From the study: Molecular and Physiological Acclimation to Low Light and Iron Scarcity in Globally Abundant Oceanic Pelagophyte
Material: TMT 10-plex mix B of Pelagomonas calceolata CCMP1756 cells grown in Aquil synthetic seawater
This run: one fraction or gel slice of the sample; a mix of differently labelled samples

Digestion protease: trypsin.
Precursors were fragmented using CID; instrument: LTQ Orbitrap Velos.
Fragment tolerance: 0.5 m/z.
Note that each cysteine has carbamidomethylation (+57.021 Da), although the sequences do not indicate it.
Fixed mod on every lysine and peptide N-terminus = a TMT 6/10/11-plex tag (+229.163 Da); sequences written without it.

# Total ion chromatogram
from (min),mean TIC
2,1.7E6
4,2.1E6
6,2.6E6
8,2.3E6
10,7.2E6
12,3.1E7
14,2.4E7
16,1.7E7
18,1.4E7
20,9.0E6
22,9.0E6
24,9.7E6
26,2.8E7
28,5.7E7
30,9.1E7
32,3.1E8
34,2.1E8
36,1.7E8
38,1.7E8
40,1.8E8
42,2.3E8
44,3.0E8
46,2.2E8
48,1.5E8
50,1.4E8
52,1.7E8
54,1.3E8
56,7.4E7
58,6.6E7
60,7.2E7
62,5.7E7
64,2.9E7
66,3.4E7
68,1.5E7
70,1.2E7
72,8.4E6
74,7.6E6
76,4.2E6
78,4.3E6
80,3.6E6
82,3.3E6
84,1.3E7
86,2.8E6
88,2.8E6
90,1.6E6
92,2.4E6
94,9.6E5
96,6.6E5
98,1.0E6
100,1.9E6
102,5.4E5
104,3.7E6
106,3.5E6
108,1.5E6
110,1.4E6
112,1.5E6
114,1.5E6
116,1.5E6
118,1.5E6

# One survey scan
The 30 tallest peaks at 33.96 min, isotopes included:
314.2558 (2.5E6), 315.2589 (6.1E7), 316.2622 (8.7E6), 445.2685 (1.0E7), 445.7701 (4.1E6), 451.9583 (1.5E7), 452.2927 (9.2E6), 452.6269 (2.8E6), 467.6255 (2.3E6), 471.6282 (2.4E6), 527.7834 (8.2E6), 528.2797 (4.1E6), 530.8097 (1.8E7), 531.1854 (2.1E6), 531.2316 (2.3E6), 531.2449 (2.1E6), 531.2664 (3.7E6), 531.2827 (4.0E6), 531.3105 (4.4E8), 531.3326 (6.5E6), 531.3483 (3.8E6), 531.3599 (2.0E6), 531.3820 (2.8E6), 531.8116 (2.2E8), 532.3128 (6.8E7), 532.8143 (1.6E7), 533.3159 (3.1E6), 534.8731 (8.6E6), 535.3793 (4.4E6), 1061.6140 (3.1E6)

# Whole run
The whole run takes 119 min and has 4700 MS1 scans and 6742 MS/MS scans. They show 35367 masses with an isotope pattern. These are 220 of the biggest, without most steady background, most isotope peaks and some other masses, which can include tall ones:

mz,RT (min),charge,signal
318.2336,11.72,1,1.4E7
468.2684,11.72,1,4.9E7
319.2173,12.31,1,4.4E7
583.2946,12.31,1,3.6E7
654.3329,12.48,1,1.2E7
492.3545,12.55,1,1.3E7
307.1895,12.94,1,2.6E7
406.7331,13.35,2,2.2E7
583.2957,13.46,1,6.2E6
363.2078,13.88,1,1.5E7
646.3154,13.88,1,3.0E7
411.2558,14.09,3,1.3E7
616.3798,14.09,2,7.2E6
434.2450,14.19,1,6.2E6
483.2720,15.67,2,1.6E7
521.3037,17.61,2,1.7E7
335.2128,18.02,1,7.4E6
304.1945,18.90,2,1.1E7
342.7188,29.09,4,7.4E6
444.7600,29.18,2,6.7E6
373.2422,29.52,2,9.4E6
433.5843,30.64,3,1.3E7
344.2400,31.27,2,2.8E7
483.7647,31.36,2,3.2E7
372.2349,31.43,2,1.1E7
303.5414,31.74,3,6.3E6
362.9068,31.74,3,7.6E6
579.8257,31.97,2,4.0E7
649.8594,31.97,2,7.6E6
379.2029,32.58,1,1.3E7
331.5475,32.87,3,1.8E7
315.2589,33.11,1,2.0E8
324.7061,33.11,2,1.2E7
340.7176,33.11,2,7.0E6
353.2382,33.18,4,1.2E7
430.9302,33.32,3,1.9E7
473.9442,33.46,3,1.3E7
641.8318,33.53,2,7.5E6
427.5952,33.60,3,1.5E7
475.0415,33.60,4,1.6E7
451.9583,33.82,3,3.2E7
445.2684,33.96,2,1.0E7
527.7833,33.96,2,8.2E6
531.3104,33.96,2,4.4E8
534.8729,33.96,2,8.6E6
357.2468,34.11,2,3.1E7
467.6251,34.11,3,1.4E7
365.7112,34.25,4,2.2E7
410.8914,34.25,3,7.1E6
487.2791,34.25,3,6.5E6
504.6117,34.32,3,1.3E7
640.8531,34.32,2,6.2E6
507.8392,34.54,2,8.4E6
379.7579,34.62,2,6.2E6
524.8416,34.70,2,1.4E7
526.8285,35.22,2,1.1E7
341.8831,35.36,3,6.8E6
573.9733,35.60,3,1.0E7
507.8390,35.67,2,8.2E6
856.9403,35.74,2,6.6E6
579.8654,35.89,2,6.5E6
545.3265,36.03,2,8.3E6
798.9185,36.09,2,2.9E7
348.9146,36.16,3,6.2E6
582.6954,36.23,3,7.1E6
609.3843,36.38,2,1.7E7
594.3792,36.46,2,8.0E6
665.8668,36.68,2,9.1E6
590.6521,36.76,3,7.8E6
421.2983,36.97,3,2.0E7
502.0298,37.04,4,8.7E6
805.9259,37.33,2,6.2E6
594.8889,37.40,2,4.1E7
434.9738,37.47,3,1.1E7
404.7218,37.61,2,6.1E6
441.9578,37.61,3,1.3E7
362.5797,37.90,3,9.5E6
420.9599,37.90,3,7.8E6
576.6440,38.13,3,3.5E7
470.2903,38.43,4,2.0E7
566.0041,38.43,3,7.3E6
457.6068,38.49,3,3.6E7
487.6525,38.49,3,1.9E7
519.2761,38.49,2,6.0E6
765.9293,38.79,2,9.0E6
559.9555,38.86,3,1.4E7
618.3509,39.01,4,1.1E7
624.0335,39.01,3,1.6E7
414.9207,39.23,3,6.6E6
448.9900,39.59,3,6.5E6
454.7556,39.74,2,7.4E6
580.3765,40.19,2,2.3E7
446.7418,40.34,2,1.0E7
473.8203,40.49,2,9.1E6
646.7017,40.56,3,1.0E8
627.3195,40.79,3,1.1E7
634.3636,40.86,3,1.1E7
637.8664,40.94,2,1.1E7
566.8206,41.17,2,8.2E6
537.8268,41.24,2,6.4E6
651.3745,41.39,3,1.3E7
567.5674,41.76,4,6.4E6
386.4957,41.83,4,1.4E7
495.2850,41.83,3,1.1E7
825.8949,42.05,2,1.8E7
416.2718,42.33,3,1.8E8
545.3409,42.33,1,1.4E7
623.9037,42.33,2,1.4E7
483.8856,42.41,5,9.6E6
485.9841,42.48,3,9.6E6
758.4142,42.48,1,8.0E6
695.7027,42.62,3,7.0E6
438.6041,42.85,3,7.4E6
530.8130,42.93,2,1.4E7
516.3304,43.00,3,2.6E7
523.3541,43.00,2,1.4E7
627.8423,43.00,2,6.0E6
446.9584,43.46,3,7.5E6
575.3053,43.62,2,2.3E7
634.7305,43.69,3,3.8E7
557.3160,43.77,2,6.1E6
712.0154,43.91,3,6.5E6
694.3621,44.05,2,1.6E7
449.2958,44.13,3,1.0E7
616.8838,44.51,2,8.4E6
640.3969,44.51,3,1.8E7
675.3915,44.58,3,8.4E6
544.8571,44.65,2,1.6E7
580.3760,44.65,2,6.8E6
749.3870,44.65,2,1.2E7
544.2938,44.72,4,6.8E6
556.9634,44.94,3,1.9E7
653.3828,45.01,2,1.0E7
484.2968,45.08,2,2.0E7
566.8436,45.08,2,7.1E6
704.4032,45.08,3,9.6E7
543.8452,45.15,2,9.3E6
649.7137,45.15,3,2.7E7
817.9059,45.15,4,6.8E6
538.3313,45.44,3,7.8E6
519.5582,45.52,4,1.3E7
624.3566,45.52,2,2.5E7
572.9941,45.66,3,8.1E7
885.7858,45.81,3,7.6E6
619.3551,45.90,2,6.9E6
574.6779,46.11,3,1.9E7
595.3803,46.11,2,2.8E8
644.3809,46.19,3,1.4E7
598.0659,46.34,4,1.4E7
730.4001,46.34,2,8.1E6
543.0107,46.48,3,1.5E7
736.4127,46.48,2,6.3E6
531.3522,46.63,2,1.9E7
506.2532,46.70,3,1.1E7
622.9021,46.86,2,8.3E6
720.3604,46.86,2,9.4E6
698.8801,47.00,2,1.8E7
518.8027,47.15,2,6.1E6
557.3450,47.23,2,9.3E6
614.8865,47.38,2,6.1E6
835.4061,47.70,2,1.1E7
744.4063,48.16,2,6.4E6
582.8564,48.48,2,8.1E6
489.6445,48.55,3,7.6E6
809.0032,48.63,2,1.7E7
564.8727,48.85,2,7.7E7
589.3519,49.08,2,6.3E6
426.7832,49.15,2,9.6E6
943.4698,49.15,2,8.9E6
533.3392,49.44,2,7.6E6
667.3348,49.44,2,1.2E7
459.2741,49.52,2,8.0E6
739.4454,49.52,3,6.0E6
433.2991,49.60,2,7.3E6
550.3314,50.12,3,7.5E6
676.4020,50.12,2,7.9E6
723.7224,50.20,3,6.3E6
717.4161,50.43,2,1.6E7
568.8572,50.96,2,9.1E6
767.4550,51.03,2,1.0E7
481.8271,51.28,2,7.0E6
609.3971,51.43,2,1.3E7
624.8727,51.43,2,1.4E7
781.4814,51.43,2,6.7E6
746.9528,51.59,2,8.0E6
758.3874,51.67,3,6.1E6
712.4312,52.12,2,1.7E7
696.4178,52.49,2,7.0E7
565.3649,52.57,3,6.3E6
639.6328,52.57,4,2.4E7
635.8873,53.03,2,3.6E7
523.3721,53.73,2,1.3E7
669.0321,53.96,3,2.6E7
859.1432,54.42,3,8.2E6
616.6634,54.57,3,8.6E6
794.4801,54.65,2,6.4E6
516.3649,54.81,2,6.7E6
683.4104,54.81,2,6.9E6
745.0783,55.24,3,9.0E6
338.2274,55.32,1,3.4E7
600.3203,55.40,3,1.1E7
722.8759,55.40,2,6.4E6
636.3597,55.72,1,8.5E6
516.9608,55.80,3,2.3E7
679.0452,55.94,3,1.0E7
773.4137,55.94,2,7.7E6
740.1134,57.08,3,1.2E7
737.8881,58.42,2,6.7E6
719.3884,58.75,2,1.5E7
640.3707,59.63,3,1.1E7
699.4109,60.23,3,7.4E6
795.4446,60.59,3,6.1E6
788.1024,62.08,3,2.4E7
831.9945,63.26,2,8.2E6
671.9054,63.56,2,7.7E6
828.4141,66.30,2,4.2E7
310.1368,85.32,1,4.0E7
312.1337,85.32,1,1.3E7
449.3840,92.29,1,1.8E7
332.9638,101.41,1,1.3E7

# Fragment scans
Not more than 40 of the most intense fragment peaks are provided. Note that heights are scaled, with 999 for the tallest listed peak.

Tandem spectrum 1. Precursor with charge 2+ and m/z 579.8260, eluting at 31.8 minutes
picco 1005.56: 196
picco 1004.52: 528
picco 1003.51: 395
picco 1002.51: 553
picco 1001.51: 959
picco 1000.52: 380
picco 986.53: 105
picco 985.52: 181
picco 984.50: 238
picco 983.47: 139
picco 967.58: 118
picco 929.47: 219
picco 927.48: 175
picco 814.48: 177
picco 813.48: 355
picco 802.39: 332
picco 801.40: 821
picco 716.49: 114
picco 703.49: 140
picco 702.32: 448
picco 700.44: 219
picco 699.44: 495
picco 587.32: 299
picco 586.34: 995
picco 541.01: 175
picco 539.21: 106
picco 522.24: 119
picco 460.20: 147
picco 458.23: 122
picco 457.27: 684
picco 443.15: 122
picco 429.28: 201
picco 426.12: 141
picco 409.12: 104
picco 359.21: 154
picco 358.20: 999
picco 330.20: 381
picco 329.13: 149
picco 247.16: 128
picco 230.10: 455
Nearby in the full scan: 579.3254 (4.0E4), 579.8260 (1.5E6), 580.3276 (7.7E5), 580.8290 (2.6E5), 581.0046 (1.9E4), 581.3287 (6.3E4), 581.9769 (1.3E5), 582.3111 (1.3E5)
First choice: QVEINNGR
Reliability: 99%
Labelled peaks:
m/z 329.13: y3-17
m/z 330.20: a1
m/z 358.20: b1
m/z 359.21: b1 iso1
m/z 429.28: a2
m/z 443.15: y4-17
m/z 457.27: b2
m/z 458.23: b2 iso1
m/z 460.20: y4
m/z 586.34: b3
m/z 587.32: b3 iso1
m/z 699.44: b4
m/z 700.44: b4 iso1
m/z 702.32: y6
m/z 703.49: y6 iso1
m/z 801.40: y7
m/z 802.39: y7 iso1
m/z 813.48: b5
m/z 814.48: b5 iso1
m/z 927.48: b6
m/z 967.58: b7-17
m/z 984.50: b7
m/z 985.52: b7 iso1

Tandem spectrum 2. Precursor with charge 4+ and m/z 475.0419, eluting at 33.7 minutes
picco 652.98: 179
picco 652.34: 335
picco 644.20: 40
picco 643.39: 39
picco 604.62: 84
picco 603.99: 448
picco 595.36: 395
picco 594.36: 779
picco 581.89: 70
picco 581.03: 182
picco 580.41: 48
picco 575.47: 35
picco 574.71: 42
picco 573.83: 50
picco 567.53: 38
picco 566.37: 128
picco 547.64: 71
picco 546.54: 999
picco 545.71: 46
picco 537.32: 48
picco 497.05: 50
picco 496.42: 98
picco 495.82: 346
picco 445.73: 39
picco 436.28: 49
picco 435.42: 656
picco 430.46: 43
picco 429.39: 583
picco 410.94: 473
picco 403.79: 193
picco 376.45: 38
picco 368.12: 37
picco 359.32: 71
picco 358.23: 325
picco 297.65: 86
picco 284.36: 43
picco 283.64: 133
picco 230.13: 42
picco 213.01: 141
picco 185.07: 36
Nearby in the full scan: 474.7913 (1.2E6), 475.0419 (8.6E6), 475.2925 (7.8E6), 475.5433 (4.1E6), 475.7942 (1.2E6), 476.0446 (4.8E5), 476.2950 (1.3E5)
First choice: QVHPDTGISKK
Reliability: 99%
Labelled peaks:
m/z 297.65: b3^2
m/z 358.23: b1
m/z 376.45: y1
m/z 403.79: b5^2
m/z 410.94: y3^2
m/z 429.39: a2
m/z 435.42: y8^3
m/z 495.82: y5^2
m/z 546.54: y6^2
m/z 566.37: a3
m/z 594.36: b3
m/z 595.36: b3 iso1
m/z 603.99: y7^2
m/z 652.34: y8^2

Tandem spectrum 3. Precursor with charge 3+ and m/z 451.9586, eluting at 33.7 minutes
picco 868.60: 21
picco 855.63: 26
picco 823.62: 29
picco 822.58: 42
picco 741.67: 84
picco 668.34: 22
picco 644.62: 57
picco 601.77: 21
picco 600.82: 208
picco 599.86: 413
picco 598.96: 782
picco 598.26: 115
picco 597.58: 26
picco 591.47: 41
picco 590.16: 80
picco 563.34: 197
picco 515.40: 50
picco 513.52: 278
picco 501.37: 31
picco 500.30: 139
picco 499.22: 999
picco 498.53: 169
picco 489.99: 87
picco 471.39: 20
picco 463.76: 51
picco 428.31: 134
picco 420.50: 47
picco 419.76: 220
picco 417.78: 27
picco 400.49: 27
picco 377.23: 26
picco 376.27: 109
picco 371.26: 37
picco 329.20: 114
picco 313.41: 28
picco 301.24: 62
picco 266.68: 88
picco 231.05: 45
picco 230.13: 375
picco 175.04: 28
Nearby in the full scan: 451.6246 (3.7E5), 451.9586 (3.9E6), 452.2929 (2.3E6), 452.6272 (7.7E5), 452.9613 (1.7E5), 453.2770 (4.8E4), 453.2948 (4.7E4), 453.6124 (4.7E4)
First choice: VVAPPERK
Reliability: 99%
Labelled peaks:
m/z 266.68: y2^2
m/z 301.24: a1
m/z 329.20: b1
m/z 376.27: y1
m/z 377.23: y1 iso1
m/z 419.76: y5-17^2 or y5-18^2
m/z 428.31: b2 or y5^2
m/z 463.76: y6^2
m/z 471.39: a3
m/z 489.99: b7^2
m/z 499.22: b3
m/z 500.30: b3 iso1
m/z 513.52: y7^2
m/z 515.40: y2-17
m/z 822.58: b6
m/z 855.63: y5

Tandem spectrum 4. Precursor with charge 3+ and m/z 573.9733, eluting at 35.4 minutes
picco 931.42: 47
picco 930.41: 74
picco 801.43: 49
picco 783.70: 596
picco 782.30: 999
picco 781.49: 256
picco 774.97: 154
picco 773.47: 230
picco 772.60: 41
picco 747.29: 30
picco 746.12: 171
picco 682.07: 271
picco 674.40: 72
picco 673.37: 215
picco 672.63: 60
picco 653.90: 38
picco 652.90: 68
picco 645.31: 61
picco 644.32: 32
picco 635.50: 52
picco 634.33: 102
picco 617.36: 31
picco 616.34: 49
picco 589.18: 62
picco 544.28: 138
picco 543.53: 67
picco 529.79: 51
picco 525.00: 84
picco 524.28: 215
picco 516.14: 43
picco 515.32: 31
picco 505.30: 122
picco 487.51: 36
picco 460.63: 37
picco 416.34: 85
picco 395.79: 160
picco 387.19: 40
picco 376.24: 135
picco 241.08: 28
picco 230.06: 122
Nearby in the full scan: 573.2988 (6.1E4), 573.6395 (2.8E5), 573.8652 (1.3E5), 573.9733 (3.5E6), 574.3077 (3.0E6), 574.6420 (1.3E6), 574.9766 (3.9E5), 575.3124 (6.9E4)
First choice: WQEQEREEK
Reliability: 99%
Labelled peaks:
m/z 376.24: y1
m/z 395.79: y4^2
m/z 416.34: b1
m/z 505.30: y2
m/z 515.32: y6-18^2
m/z 524.28: y6^2
m/z 544.28: b2
m/z 616.34: y3-18
m/z 634.33: y3
m/z 635.50: y3 iso1
m/z 645.31: a3
m/z 652.90: y8^2
m/z 673.37: b3
m/z 674.40: b3 iso1
m/z 801.43: b4
m/z 930.41: b5
m/z 931.42: b5 iso1

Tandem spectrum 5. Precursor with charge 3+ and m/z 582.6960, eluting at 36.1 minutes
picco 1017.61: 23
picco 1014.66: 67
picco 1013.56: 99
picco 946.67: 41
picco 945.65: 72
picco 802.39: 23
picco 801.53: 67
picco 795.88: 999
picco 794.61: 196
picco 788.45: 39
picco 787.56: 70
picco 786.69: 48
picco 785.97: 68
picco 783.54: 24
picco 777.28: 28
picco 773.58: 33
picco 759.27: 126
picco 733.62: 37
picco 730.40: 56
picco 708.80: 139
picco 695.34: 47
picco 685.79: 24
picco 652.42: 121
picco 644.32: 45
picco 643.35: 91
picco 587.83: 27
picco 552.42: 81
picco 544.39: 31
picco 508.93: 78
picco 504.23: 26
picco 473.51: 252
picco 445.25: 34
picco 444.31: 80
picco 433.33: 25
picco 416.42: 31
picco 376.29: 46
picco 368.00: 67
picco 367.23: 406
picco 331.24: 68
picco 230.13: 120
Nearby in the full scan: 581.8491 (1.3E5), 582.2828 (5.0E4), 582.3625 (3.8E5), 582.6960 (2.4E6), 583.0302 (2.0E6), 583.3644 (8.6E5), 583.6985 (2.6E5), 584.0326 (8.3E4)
First choice: TIQASAPDKK
Reliability: 99%
Labelled peaks:
m/z 331.24: b1
m/z 367.23: y2^2
m/z 376.29: y1
m/z 444.31: b2
m/z 473.51: y4^2
m/z 508.93: y5^2
m/z 544.39: a3
m/z 552.42: y6^2
m/z 587.83: y7^2
m/z 643.35: b4
m/z 644.32: b4 iso1
m/z 708.80: y9^2
m/z 730.40: b5
m/z 733.62: y2
m/z 783.54: b6-18
m/z 801.53: b6
m/z 802.39: b6 iso1
m/z 945.65: y4
m/z 946.67: y4 iso1
m/z 1013.56: b8
m/z 1014.66: b8 iso1

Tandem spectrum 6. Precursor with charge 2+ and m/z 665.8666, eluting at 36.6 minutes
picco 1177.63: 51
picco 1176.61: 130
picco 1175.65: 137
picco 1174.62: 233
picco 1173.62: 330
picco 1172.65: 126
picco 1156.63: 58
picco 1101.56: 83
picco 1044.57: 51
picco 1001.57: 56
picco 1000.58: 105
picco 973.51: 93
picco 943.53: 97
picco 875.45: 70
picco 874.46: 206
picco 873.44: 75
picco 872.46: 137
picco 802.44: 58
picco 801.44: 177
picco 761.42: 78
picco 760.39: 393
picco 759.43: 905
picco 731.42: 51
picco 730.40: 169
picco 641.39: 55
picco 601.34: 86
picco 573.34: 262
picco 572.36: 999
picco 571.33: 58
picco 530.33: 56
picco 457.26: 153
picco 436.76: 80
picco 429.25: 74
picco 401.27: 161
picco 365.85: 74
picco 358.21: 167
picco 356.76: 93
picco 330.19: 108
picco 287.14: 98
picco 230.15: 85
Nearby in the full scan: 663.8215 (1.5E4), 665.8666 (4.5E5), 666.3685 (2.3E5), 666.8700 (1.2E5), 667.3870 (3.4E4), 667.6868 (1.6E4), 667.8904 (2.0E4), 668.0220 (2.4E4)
First choice: GAVDSAAAAGVGR
Reliability: 99%
Labelled peaks:
m/z 287.14: b1
m/z 330.19: a2
m/z 358.21: b2
m/z 457.26: b3
m/z 530.33: y6
m/z 572.36: b4
m/z 573.34: b4 iso1
m/z 601.34: y7
m/z 641.39: b5-18
m/z 730.40: b6
m/z 731.42: b6 iso1
m/z 759.43: y9
m/z 760.39: y9 iso1
m/z 801.44: b7
m/z 802.44: b7 iso1
m/z 872.46: b8
m/z 873.44: b8 iso1
m/z 874.46: y10
m/z 875.45: y10 iso1
m/z 943.53: b9
m/z 973.51: y11
m/z 1000.58: b10
m/z 1001.57: b10 iso1
m/z 1044.57: y12
m/z 1156.63: b12

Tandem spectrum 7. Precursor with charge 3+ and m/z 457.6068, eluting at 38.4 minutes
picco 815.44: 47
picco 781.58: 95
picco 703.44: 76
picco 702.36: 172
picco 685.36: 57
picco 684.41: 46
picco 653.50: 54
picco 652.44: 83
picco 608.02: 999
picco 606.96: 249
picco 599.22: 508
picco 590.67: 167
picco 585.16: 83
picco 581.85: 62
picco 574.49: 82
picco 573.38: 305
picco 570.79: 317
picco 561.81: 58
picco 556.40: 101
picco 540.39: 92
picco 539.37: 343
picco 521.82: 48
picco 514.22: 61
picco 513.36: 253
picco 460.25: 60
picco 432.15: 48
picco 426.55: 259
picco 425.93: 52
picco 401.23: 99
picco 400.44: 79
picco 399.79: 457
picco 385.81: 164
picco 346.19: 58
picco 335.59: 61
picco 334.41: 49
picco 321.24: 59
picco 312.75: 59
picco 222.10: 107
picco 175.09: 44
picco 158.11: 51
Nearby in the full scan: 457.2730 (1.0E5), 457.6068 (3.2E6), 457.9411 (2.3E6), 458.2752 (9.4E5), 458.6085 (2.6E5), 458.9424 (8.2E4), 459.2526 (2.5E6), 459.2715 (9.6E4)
First choice: GRLIEINNGR
Reliability: 99%
Labelled peaks:
m/z 158.11: y1-17
m/z 175.09: y1
m/z 222.10: b2^2
m/z 346.19: y3
m/z 399.79: b5^2
m/z 460.25: y4
m/z 513.36: b7^2
m/z 539.37: b3-17
m/z 540.39: b3-17 iso1
m/z 556.40: b3
m/z 570.79: b8^2
m/z 573.38: y5
m/z 574.49: y5 iso1
m/z 599.22: b9^2
m/z 652.44: b4-17
m/z 684.41: y6-18
m/z 685.36: y6-17
m/z 702.36: y6
m/z 703.44: y6 iso1
m/z 815.44: y7

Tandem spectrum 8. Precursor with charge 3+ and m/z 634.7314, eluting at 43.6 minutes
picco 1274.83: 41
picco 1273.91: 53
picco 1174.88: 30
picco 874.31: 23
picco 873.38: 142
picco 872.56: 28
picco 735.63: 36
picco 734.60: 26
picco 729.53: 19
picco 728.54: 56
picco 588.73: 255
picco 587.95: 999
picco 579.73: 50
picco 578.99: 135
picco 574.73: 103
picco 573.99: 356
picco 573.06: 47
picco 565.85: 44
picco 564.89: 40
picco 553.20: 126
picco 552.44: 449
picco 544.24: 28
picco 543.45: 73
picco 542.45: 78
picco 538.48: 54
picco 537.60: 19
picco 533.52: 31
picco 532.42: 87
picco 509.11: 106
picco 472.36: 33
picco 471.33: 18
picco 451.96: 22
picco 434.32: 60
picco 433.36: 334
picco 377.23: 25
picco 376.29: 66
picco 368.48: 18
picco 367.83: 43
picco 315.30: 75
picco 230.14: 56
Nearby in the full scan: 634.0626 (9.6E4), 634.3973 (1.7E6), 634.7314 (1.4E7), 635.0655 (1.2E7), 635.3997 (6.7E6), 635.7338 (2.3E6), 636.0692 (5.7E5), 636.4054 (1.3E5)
First choice: FKPANSAVPVGK
Reliability: 99%
Labelled peaks:
m/z 315.30: y4^2
m/z 367.83: b2^2
m/z 376.29: y1
m/z 433.36: y2
m/z 434.32: y2 iso1
m/z 451.96: b4^2
m/z 509.11: b5^2
m/z 532.42: y3
m/z 533.52: y3 iso1
m/z 552.44: b6^2
m/z 578.99: b7-18^2
m/z 587.95: b7^2
m/z 728.54: y5
m/z 729.53: y5 iso1
m/z 734.60: b2
m/z 735.63: b10^2
m/z 1174.88: b7
m/z 1273.91: b8
m/z 1274.83: b8 iso1

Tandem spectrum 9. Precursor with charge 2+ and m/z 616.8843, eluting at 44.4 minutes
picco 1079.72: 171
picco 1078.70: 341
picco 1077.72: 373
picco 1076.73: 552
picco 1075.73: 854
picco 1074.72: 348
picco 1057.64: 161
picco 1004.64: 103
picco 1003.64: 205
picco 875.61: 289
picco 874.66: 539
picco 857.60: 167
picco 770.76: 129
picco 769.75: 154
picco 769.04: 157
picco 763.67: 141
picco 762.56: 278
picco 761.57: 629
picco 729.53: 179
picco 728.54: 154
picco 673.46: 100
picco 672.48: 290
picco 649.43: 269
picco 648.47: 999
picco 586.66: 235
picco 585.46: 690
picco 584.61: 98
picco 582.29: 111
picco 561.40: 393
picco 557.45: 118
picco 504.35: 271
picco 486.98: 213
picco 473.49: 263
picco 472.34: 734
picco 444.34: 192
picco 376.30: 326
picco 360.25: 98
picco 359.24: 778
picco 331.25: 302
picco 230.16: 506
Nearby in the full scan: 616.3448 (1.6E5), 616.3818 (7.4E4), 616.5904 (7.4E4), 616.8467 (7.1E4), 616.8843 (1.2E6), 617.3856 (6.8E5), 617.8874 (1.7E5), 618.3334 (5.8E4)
First choice: ELLSGQK
Reliability: 99%
Labelled peaks:
m/z 331.25: a1
m/z 359.24: b1
m/z 360.25: b1 iso1
m/z 376.30: y1
m/z 444.34: a2
m/z 472.34: b2
m/z 473.49: b2 iso1
m/z 504.35: y2
m/z 557.45: a3
m/z 561.40: y3
m/z 585.46: b3
m/z 586.66: b3 iso1
m/z 648.47: y4
m/z 649.43: y4 iso1
m/z 672.48: b4
m/z 673.46: b4 iso1
m/z 729.53: b5
m/z 761.57: y5
m/z 762.56: y5 iso1
m/z 857.60: b6 or y6-17
m/z 874.66: y6
m/z 875.61: y6 iso1

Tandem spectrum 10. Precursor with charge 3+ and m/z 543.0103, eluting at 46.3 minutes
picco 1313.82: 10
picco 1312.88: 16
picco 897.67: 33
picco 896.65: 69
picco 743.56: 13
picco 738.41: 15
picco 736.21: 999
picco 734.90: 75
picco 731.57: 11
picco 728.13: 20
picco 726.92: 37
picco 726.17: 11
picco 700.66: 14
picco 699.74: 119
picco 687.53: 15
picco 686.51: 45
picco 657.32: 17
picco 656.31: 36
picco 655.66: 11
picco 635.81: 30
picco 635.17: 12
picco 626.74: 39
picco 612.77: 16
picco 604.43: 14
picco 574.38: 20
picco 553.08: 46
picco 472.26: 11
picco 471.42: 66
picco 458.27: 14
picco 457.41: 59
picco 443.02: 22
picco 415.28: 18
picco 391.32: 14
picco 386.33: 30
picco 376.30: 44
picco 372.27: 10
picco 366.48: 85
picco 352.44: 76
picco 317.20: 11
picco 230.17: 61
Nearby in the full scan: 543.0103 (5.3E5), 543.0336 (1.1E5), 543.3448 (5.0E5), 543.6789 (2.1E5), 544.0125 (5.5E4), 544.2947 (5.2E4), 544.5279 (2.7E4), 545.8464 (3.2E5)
First choice: SGKPLYFK
Reliability: 90%
Labelled peaks:
m/z 366.48: b3^2
m/z 376.30: y1
m/z 471.42: b5^2
m/z 553.08: b6^2
m/z 626.74: b7^2
m/z 656.31: y7^2
m/z 686.51: y3
m/z 687.53: y3 iso1
m/z 896.65: y5
m/z 897.67: y5 iso1

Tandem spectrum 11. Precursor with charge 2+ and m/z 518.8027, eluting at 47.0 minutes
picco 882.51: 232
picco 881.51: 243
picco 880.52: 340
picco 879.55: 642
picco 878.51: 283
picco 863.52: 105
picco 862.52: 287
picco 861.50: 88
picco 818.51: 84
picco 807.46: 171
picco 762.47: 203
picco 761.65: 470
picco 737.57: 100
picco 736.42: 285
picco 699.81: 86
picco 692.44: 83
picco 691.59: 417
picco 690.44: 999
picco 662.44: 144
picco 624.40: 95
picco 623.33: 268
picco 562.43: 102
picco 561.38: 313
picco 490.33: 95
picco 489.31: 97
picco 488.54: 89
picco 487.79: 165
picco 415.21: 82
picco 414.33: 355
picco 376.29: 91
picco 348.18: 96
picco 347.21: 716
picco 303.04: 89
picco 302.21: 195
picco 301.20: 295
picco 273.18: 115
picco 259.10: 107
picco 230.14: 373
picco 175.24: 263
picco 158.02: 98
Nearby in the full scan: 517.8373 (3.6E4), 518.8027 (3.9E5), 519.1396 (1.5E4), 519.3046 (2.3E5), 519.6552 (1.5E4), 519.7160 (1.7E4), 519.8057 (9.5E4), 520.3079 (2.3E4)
First choice: ALFEATR
Reliability: 99%
Labelled peaks:
m/z 175.24: y1
m/z 273.18: a1
m/z 301.20: b1
m/z 347.21: y3
m/z 414.33: b2
m/z 415.21: b2 iso1
m/z 561.38: b3
m/z 562.43: b3 iso1
m/z 623.33: y5
m/z 624.40: y5 iso1
m/z 662.44: a4
m/z 690.44: b4
m/z 691.59: b4 iso1
m/z 736.42: y6
m/z 737.57: y6 iso1
m/z 761.65: b5
m/z 762.47: b5 iso1
m/z 862.52: b6
m/z 863.52: b6 iso1

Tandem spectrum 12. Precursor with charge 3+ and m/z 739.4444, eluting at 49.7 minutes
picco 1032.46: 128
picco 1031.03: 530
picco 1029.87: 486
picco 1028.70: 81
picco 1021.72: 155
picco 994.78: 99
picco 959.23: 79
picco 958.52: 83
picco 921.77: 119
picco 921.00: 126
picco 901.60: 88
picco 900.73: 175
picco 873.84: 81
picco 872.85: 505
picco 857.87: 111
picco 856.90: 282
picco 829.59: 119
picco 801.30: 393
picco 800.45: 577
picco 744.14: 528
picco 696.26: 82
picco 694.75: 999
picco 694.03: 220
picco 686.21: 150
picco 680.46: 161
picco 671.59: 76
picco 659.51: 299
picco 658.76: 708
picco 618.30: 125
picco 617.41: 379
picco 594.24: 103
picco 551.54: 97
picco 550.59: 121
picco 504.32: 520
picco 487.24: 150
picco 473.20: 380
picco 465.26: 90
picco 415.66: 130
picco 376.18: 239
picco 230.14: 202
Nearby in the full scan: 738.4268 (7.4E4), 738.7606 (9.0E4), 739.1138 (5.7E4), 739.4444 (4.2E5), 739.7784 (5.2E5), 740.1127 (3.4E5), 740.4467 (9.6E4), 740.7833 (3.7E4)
First choice: AGDKVGNSEAVLLQK
Reliability: 99%
Labelled peaks:
m/z 376.18: y1
m/z 415.66: b4^2 or y5^2
m/z 465.26: b5^2
m/z 473.20: b3
m/z 487.24: y2-17
m/z 504.32: y2
m/z 594.24: b8^2
m/z 617.41: y3
m/z 618.30: y3 iso1
m/z 658.76: b9^2
m/z 694.03: y11^2
m/z 694.75: b10^2
m/z 744.14: b11^2
m/z 800.45: b12^2
m/z 829.59: y5
m/z 856.90: b13^2
m/z 872.85: y12^2
m/z 900.73: y6
m/z 901.60: y6 iso1
m/z 921.00: b14^2 or y13-18^2
m/z 958.52: y14^2 or a6
m/z 1029.87: y7

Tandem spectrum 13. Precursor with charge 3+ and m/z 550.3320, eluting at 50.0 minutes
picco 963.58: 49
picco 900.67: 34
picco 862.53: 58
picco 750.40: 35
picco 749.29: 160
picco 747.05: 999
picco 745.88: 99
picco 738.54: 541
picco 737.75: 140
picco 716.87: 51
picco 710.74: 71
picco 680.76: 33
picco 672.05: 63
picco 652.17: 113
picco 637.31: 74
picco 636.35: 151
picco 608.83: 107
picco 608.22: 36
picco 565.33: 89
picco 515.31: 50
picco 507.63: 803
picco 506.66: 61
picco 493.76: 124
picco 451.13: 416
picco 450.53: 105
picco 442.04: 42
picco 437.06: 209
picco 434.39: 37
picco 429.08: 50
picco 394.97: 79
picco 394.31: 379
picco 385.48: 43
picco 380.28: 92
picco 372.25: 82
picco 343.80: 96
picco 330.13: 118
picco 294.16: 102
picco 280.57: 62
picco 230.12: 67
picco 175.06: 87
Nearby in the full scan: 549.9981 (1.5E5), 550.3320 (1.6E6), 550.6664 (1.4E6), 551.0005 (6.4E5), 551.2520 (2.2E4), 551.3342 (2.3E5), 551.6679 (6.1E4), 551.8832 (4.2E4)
First choice: KVTLLAMSGDR
Reliability: 99%
Labelled peaks:
m/z 175.06: y1
m/z 294.16: b1^2
m/z 330.13: y3-17
m/z 343.80: b2^2
m/z 394.31: b3^2
m/z 434.39: y4
m/z 451.13: b4^2
m/z 507.63: b5^2
m/z 565.33: y5
m/z 608.83: b7^2
m/z 636.35: y6
m/z 637.31: y6 iso1
m/z 652.17: b8^2
m/z 680.76: b9^2
m/z 737.75: b10^2
m/z 749.29: y7
m/z 750.40: y7 iso1
m/z 862.53: y8
m/z 900.67: b4
m/z 963.58: y9

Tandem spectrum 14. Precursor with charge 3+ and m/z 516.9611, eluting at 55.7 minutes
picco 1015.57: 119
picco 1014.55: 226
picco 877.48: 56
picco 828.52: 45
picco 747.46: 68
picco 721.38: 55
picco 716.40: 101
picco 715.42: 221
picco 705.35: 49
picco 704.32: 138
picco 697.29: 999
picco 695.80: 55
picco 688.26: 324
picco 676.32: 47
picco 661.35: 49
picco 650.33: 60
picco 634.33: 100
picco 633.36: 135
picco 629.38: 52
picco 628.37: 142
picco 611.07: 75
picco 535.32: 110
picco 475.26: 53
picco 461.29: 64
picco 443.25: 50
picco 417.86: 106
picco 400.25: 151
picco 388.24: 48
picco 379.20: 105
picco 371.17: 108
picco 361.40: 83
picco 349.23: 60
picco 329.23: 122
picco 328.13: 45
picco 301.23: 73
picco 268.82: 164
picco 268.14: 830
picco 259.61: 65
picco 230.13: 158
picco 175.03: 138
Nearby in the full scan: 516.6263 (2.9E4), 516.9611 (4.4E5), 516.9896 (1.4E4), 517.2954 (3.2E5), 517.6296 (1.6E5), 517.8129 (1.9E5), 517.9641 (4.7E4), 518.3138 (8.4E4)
First choice: VADISLADFGRR
Reliability: 99%
Labelled peaks:
m/z 175.03: y1
m/z 268.14: y4^2
m/z 301.23: a1
m/z 329.23: b1
m/z 361.40: y6^2
m/z 371.17: y3-17
m/z 388.24: y3
m/z 400.25: b2
m/z 417.86: y7^2
m/z 461.29: y8^2
m/z 535.32: y4
m/z 611.07: y11^2
m/z 628.37: b4
m/z 629.38: b4 iso1
m/z 633.36: y5-17
m/z 650.33: y5
m/z 688.26: b11^2
m/z 697.29: b5-18
m/z 704.32: y6-17
m/z 705.35: y6-17 iso1
m/z 715.42: b5
m/z 716.40: b5 iso1
m/z 721.38: y6
m/z 828.52: b6
m/z 1014.55: b8
m/z 1015.57: b8 iso1

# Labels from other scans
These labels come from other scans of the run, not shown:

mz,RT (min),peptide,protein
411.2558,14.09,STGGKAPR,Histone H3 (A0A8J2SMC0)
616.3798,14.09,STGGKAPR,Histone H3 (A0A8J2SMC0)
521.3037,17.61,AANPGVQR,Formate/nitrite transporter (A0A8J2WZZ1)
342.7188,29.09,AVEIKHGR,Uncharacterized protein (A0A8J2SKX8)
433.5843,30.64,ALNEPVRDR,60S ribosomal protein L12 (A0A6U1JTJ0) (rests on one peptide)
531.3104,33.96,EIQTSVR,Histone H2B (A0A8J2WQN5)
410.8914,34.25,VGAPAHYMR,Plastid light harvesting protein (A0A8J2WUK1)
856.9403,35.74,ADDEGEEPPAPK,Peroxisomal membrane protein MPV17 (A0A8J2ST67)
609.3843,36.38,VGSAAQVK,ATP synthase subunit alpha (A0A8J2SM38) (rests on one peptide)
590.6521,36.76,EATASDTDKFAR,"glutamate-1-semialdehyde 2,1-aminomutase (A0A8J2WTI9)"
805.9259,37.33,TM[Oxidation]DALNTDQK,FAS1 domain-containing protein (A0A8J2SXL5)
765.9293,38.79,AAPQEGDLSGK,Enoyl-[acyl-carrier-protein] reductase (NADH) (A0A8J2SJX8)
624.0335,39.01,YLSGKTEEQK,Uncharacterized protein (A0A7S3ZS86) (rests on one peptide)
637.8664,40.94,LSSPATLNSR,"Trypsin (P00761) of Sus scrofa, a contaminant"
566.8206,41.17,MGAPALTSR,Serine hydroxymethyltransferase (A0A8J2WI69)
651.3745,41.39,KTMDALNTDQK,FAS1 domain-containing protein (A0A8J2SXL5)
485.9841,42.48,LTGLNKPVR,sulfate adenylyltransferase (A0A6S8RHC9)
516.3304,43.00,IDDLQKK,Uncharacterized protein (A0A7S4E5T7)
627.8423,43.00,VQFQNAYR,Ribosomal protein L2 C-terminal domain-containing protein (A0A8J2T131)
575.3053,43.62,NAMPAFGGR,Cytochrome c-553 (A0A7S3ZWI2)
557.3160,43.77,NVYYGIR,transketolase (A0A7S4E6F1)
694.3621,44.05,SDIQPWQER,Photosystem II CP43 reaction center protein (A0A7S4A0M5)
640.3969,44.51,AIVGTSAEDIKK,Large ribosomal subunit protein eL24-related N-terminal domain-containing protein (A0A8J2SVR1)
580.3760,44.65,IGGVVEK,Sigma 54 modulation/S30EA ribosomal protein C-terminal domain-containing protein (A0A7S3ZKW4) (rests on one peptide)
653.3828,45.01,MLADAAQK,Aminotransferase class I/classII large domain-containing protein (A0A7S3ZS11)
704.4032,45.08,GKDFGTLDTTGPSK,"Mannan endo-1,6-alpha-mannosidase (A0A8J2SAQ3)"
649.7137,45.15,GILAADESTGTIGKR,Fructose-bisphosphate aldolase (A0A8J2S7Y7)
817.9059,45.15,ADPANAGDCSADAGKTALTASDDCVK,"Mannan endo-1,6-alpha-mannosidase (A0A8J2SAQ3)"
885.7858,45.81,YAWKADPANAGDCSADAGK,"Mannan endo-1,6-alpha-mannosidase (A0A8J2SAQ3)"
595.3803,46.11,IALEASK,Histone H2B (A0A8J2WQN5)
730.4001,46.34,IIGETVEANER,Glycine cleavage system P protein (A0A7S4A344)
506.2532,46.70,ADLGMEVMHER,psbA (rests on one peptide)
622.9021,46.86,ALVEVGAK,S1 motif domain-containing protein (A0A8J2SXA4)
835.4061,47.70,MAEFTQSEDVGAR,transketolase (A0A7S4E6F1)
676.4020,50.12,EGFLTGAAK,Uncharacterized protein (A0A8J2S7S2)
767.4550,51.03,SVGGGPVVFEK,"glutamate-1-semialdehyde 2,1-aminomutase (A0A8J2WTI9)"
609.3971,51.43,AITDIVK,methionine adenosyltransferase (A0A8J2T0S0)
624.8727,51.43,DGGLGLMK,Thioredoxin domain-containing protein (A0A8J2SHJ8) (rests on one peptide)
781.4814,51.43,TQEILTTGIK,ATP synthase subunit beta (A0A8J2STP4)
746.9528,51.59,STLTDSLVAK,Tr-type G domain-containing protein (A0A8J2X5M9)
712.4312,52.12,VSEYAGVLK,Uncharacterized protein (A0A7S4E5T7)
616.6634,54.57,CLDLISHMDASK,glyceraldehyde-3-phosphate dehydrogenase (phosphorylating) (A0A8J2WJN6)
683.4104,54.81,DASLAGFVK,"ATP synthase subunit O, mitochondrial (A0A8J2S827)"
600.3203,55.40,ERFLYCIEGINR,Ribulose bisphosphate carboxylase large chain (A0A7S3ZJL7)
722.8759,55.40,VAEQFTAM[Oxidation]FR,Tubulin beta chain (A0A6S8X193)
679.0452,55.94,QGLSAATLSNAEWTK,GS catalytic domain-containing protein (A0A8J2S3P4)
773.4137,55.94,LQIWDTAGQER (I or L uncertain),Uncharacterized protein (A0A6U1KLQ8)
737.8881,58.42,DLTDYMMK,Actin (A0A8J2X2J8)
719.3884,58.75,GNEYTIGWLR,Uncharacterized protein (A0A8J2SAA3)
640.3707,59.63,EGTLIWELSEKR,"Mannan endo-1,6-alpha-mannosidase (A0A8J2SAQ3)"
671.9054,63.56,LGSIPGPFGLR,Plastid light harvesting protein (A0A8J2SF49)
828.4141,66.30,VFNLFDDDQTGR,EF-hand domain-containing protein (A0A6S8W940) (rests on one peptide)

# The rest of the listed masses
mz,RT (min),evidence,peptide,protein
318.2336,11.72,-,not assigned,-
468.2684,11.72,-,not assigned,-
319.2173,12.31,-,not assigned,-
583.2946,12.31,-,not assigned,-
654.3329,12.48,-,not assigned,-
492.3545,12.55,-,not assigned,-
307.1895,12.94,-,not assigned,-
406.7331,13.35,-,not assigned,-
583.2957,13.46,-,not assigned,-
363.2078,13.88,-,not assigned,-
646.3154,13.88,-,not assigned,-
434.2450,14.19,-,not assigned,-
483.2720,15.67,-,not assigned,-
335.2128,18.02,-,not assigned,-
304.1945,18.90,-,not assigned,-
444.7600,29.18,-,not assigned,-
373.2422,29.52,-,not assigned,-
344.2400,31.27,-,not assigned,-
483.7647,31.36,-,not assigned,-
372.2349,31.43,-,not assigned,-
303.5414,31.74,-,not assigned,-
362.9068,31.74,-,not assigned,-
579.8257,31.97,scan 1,QVEINNGR,Plastid light harvesting protein (A0A8J2X4R3)
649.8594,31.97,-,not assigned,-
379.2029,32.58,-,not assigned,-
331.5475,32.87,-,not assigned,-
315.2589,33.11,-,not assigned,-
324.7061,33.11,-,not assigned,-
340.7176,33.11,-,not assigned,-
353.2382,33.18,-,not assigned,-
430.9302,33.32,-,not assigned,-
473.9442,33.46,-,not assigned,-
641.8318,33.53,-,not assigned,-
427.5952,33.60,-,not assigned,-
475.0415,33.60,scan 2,QVHPDTGISKK,Histone H2B (A0A8J2WQN5)
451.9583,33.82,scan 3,VVAPPERK,Actin (A0A8J2X2J8)
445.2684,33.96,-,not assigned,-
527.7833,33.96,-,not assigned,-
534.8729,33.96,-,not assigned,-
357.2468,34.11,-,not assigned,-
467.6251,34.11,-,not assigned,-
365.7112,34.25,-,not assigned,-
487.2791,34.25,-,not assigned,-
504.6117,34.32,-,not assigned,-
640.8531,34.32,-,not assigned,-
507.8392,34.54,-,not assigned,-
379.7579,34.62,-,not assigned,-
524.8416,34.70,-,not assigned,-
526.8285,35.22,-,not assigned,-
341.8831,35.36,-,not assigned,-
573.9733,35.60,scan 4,WQEQEREEK,AAA+ ATPase domain-containing protein (A0A8J2WWG8)
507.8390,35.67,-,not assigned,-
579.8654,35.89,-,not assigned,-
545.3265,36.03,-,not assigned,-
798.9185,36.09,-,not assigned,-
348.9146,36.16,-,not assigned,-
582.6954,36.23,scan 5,TIQASAPDKK,Serine hydroxymethyltransferase (A0A8J2X2G0)
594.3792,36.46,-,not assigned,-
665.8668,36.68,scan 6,GAVDSAAAAGVGR,NAD-dependent epimerase/dehydratase domain-containing protein (A0A7S4A1T3)
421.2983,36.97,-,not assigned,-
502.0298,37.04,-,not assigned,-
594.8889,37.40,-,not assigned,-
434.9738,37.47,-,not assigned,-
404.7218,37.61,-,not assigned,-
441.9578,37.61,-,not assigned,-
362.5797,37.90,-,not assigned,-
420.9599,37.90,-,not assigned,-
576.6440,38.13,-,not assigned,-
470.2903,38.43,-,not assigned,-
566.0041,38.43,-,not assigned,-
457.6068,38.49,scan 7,GRLIEINNGR,Uncharacterized protein (A0A8J2SAA3)
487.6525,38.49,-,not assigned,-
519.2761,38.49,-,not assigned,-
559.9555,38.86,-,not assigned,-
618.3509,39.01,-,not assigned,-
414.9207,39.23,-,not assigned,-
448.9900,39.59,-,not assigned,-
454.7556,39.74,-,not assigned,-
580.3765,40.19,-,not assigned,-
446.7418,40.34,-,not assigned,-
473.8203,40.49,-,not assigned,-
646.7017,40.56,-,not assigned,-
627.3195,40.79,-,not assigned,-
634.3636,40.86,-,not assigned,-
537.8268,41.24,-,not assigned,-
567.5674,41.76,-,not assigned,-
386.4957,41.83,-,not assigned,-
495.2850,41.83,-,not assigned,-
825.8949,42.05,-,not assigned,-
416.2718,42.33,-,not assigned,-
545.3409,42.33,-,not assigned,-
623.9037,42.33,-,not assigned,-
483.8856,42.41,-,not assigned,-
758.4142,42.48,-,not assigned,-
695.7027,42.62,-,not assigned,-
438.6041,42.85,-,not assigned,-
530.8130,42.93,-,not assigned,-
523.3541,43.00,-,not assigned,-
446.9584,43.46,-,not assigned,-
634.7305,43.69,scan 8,FKPANSAVPVGK,Uncharacterized protein (A0A7S4E5T7)
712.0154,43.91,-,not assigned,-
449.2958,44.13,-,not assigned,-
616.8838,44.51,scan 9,ELLSGQK,60S ribosomal protein L13a (A0A7S4A6M8)
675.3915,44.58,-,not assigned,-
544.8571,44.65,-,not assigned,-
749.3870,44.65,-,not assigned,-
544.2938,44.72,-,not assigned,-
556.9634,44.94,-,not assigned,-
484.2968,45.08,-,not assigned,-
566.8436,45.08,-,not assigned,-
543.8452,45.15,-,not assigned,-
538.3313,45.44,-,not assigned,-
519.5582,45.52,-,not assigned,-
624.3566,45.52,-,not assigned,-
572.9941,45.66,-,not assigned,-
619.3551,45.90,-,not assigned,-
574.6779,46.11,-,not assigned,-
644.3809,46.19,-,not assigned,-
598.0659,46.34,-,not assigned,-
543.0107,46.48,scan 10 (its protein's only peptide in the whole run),SGKPLYFK,Peptidyl-prolyl cis-trans isomerase (A0A7S3ZUA4) (rests on one peptide)
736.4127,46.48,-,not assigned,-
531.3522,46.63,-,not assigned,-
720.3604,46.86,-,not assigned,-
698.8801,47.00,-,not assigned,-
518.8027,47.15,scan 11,ALFEATR,Aminotransferase class I/classII large domain-containing protein (A0A7S3ZS11)
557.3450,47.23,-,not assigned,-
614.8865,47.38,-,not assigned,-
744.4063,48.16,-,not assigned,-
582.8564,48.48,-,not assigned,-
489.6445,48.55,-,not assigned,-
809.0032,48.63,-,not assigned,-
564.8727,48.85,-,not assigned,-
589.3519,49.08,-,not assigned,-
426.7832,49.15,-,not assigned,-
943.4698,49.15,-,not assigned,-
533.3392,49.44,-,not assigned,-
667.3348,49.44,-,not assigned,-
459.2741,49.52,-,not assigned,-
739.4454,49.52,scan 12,AGDKVGNSEAVLLQK,Large ribosomal subunit protein uL10-like insertion domain-containing protein (A0A7S4ECC4)
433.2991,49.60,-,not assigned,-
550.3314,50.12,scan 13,KVTLLAMSGDR,"ATP synthase gamma chain, chloroplastic (A0A8J2SDI0)"
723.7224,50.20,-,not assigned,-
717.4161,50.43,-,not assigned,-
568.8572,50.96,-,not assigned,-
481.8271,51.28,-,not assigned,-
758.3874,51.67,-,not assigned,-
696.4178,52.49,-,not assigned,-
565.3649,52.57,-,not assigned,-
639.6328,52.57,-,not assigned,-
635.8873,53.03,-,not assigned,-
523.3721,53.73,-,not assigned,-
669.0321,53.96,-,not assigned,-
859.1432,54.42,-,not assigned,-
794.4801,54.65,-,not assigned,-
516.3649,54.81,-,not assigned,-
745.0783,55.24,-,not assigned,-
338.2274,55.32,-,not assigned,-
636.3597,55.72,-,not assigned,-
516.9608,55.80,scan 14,VADISLADFGRR,Adenosylhomocysteinase (A0A7S3ZVV0)
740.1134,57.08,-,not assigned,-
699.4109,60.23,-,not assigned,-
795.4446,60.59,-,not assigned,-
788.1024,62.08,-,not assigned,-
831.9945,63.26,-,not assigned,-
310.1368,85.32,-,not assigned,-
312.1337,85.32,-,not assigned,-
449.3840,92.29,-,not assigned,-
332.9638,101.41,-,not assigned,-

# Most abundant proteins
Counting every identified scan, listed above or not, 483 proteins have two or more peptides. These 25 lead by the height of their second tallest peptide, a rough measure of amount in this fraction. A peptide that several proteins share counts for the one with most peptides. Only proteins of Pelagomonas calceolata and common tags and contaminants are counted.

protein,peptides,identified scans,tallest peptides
"Histone H2B (PECAL_1P13530, A0A8J2WQN5)",4,7,4.4E8 2.8E8 1.6E7
"Uncharacterized protein (PCAL00307_LOCUS6637, A0A7S4E5T7)",7,9,3.8E7 2.6E7 1.7E7
"Mannan endo-1,6-alpha-mannosidase (PECAL_2P09050, A0A8J2SAQ3)",7,10,9.6E7 2.5E7 1.1E7
"Formate/nitrite transporter (PECAL_4P16880, A0A8J2WZZ1)",4,6,2.5E7 1.7E7 2.3E6
"Uncharacterized protein (PECAL_2P11470, A0A8J2SAA3)",3,4,3.6E7 1.5E7 8.0E5
"GS catalytic domain-containing protein (PECAL_1P07940, A0A8J2S3P4)",6,10,1.9E7 1.0E7 4.9E6
"glutamate-1-semialdehyde 2,1-aminomutase (PECAL_2P07210, A0A8J2WTI9)",2,3,1.0E7 7.8E6
"Aminotransferase class I/classII large domain-containing protein (PCAL00307_LOCUS7466, A0A7S3ZS11)",7,8,1.0E7 6.8E6 6.1E6
"Actin (PECAL_3P16930, A0A8J2X2J8)",7,9,3.2E7 6.7E6 5.9E6
"Serine hydroxymethyltransferase (PECAL_5P21750, A0A8J2X2G0)",2,2,7.1E6 6.4E6
"FAS1 domain-containing protein (PECAL_5P12250, A0A8J2SXL5)",3,3,1.3E7 6.2E6 5.8E6
"transketolase (PCAL00307_LOCUS8523, A0A7S4E6F1)",7,9,1.1E7 6.1E6 2.1E6
"Tr-type G domain-containing protein (PECAL_5P09360, A0A8J2X5M9)",10,11,8.0E6 5.7E6 5.5E6
"ATP synthase gamma chain, chloroplastic (PECAL_2P14720, A0A8J2SDI0)",2,3,7.5E6 5.6E6
"Enoyl-[acyl-carrier-protein] reductase (NADH) (PECAL_2P14450, A0A8J2SJX8)",2,2,9.0E6 5.3E6
"AAA+ ATPase domain-containing protein (PECAL_3P11740, A0A8J2WWG8)",2,4,1.0E7 5.1E6
"methionine adenosyltransferase (PECAL_5P18070, A0A8J2T0S0)",5,6,1.3E7 5.0E6 6.7E5
"Glycine cleavage system P protein (PCAL00307_LOCUS17390, A0A7S4A344)",4,4,8.1E6 5.0E6 1.6E6
"NAD-dependent epimerase/dehydratase domain-containing protein (PCAL00307_LOCUS16450, A0A7S4A1T3)",2,2,9.1E6 5.0E6
"Ribulose bisphosphate carboxylase large chain (PCAL00307_LOCUS749, A0A7S3ZJL7)",11,18,1.1E7 4.1E6 2.3E6
"50S ribosomal protein L3, chloroplastic (PECAL_3P16720, A0A8J2SH30)",2,2,5.0E6 4.1E6
"Tubulin beta chain (PCAL00307_LOCUS15968, A0A6S8X193)",9,11,6.4E6 3.8E6 2.8E6
"ferredoxin--NADP(+) reductase (PECAL_5P09640, A0A8J2ST07)",5,6,5.0E6 3.8E6 1.9E5
"Trypsin (P00761, Sus scrofa), a common contaminant",2,2,1.1E7 3.6E6
"Uncharacterized protein (PECAL_4P11630, A0A8J2X0R4)",6,6,4.3E6 3.5E6 4.0E5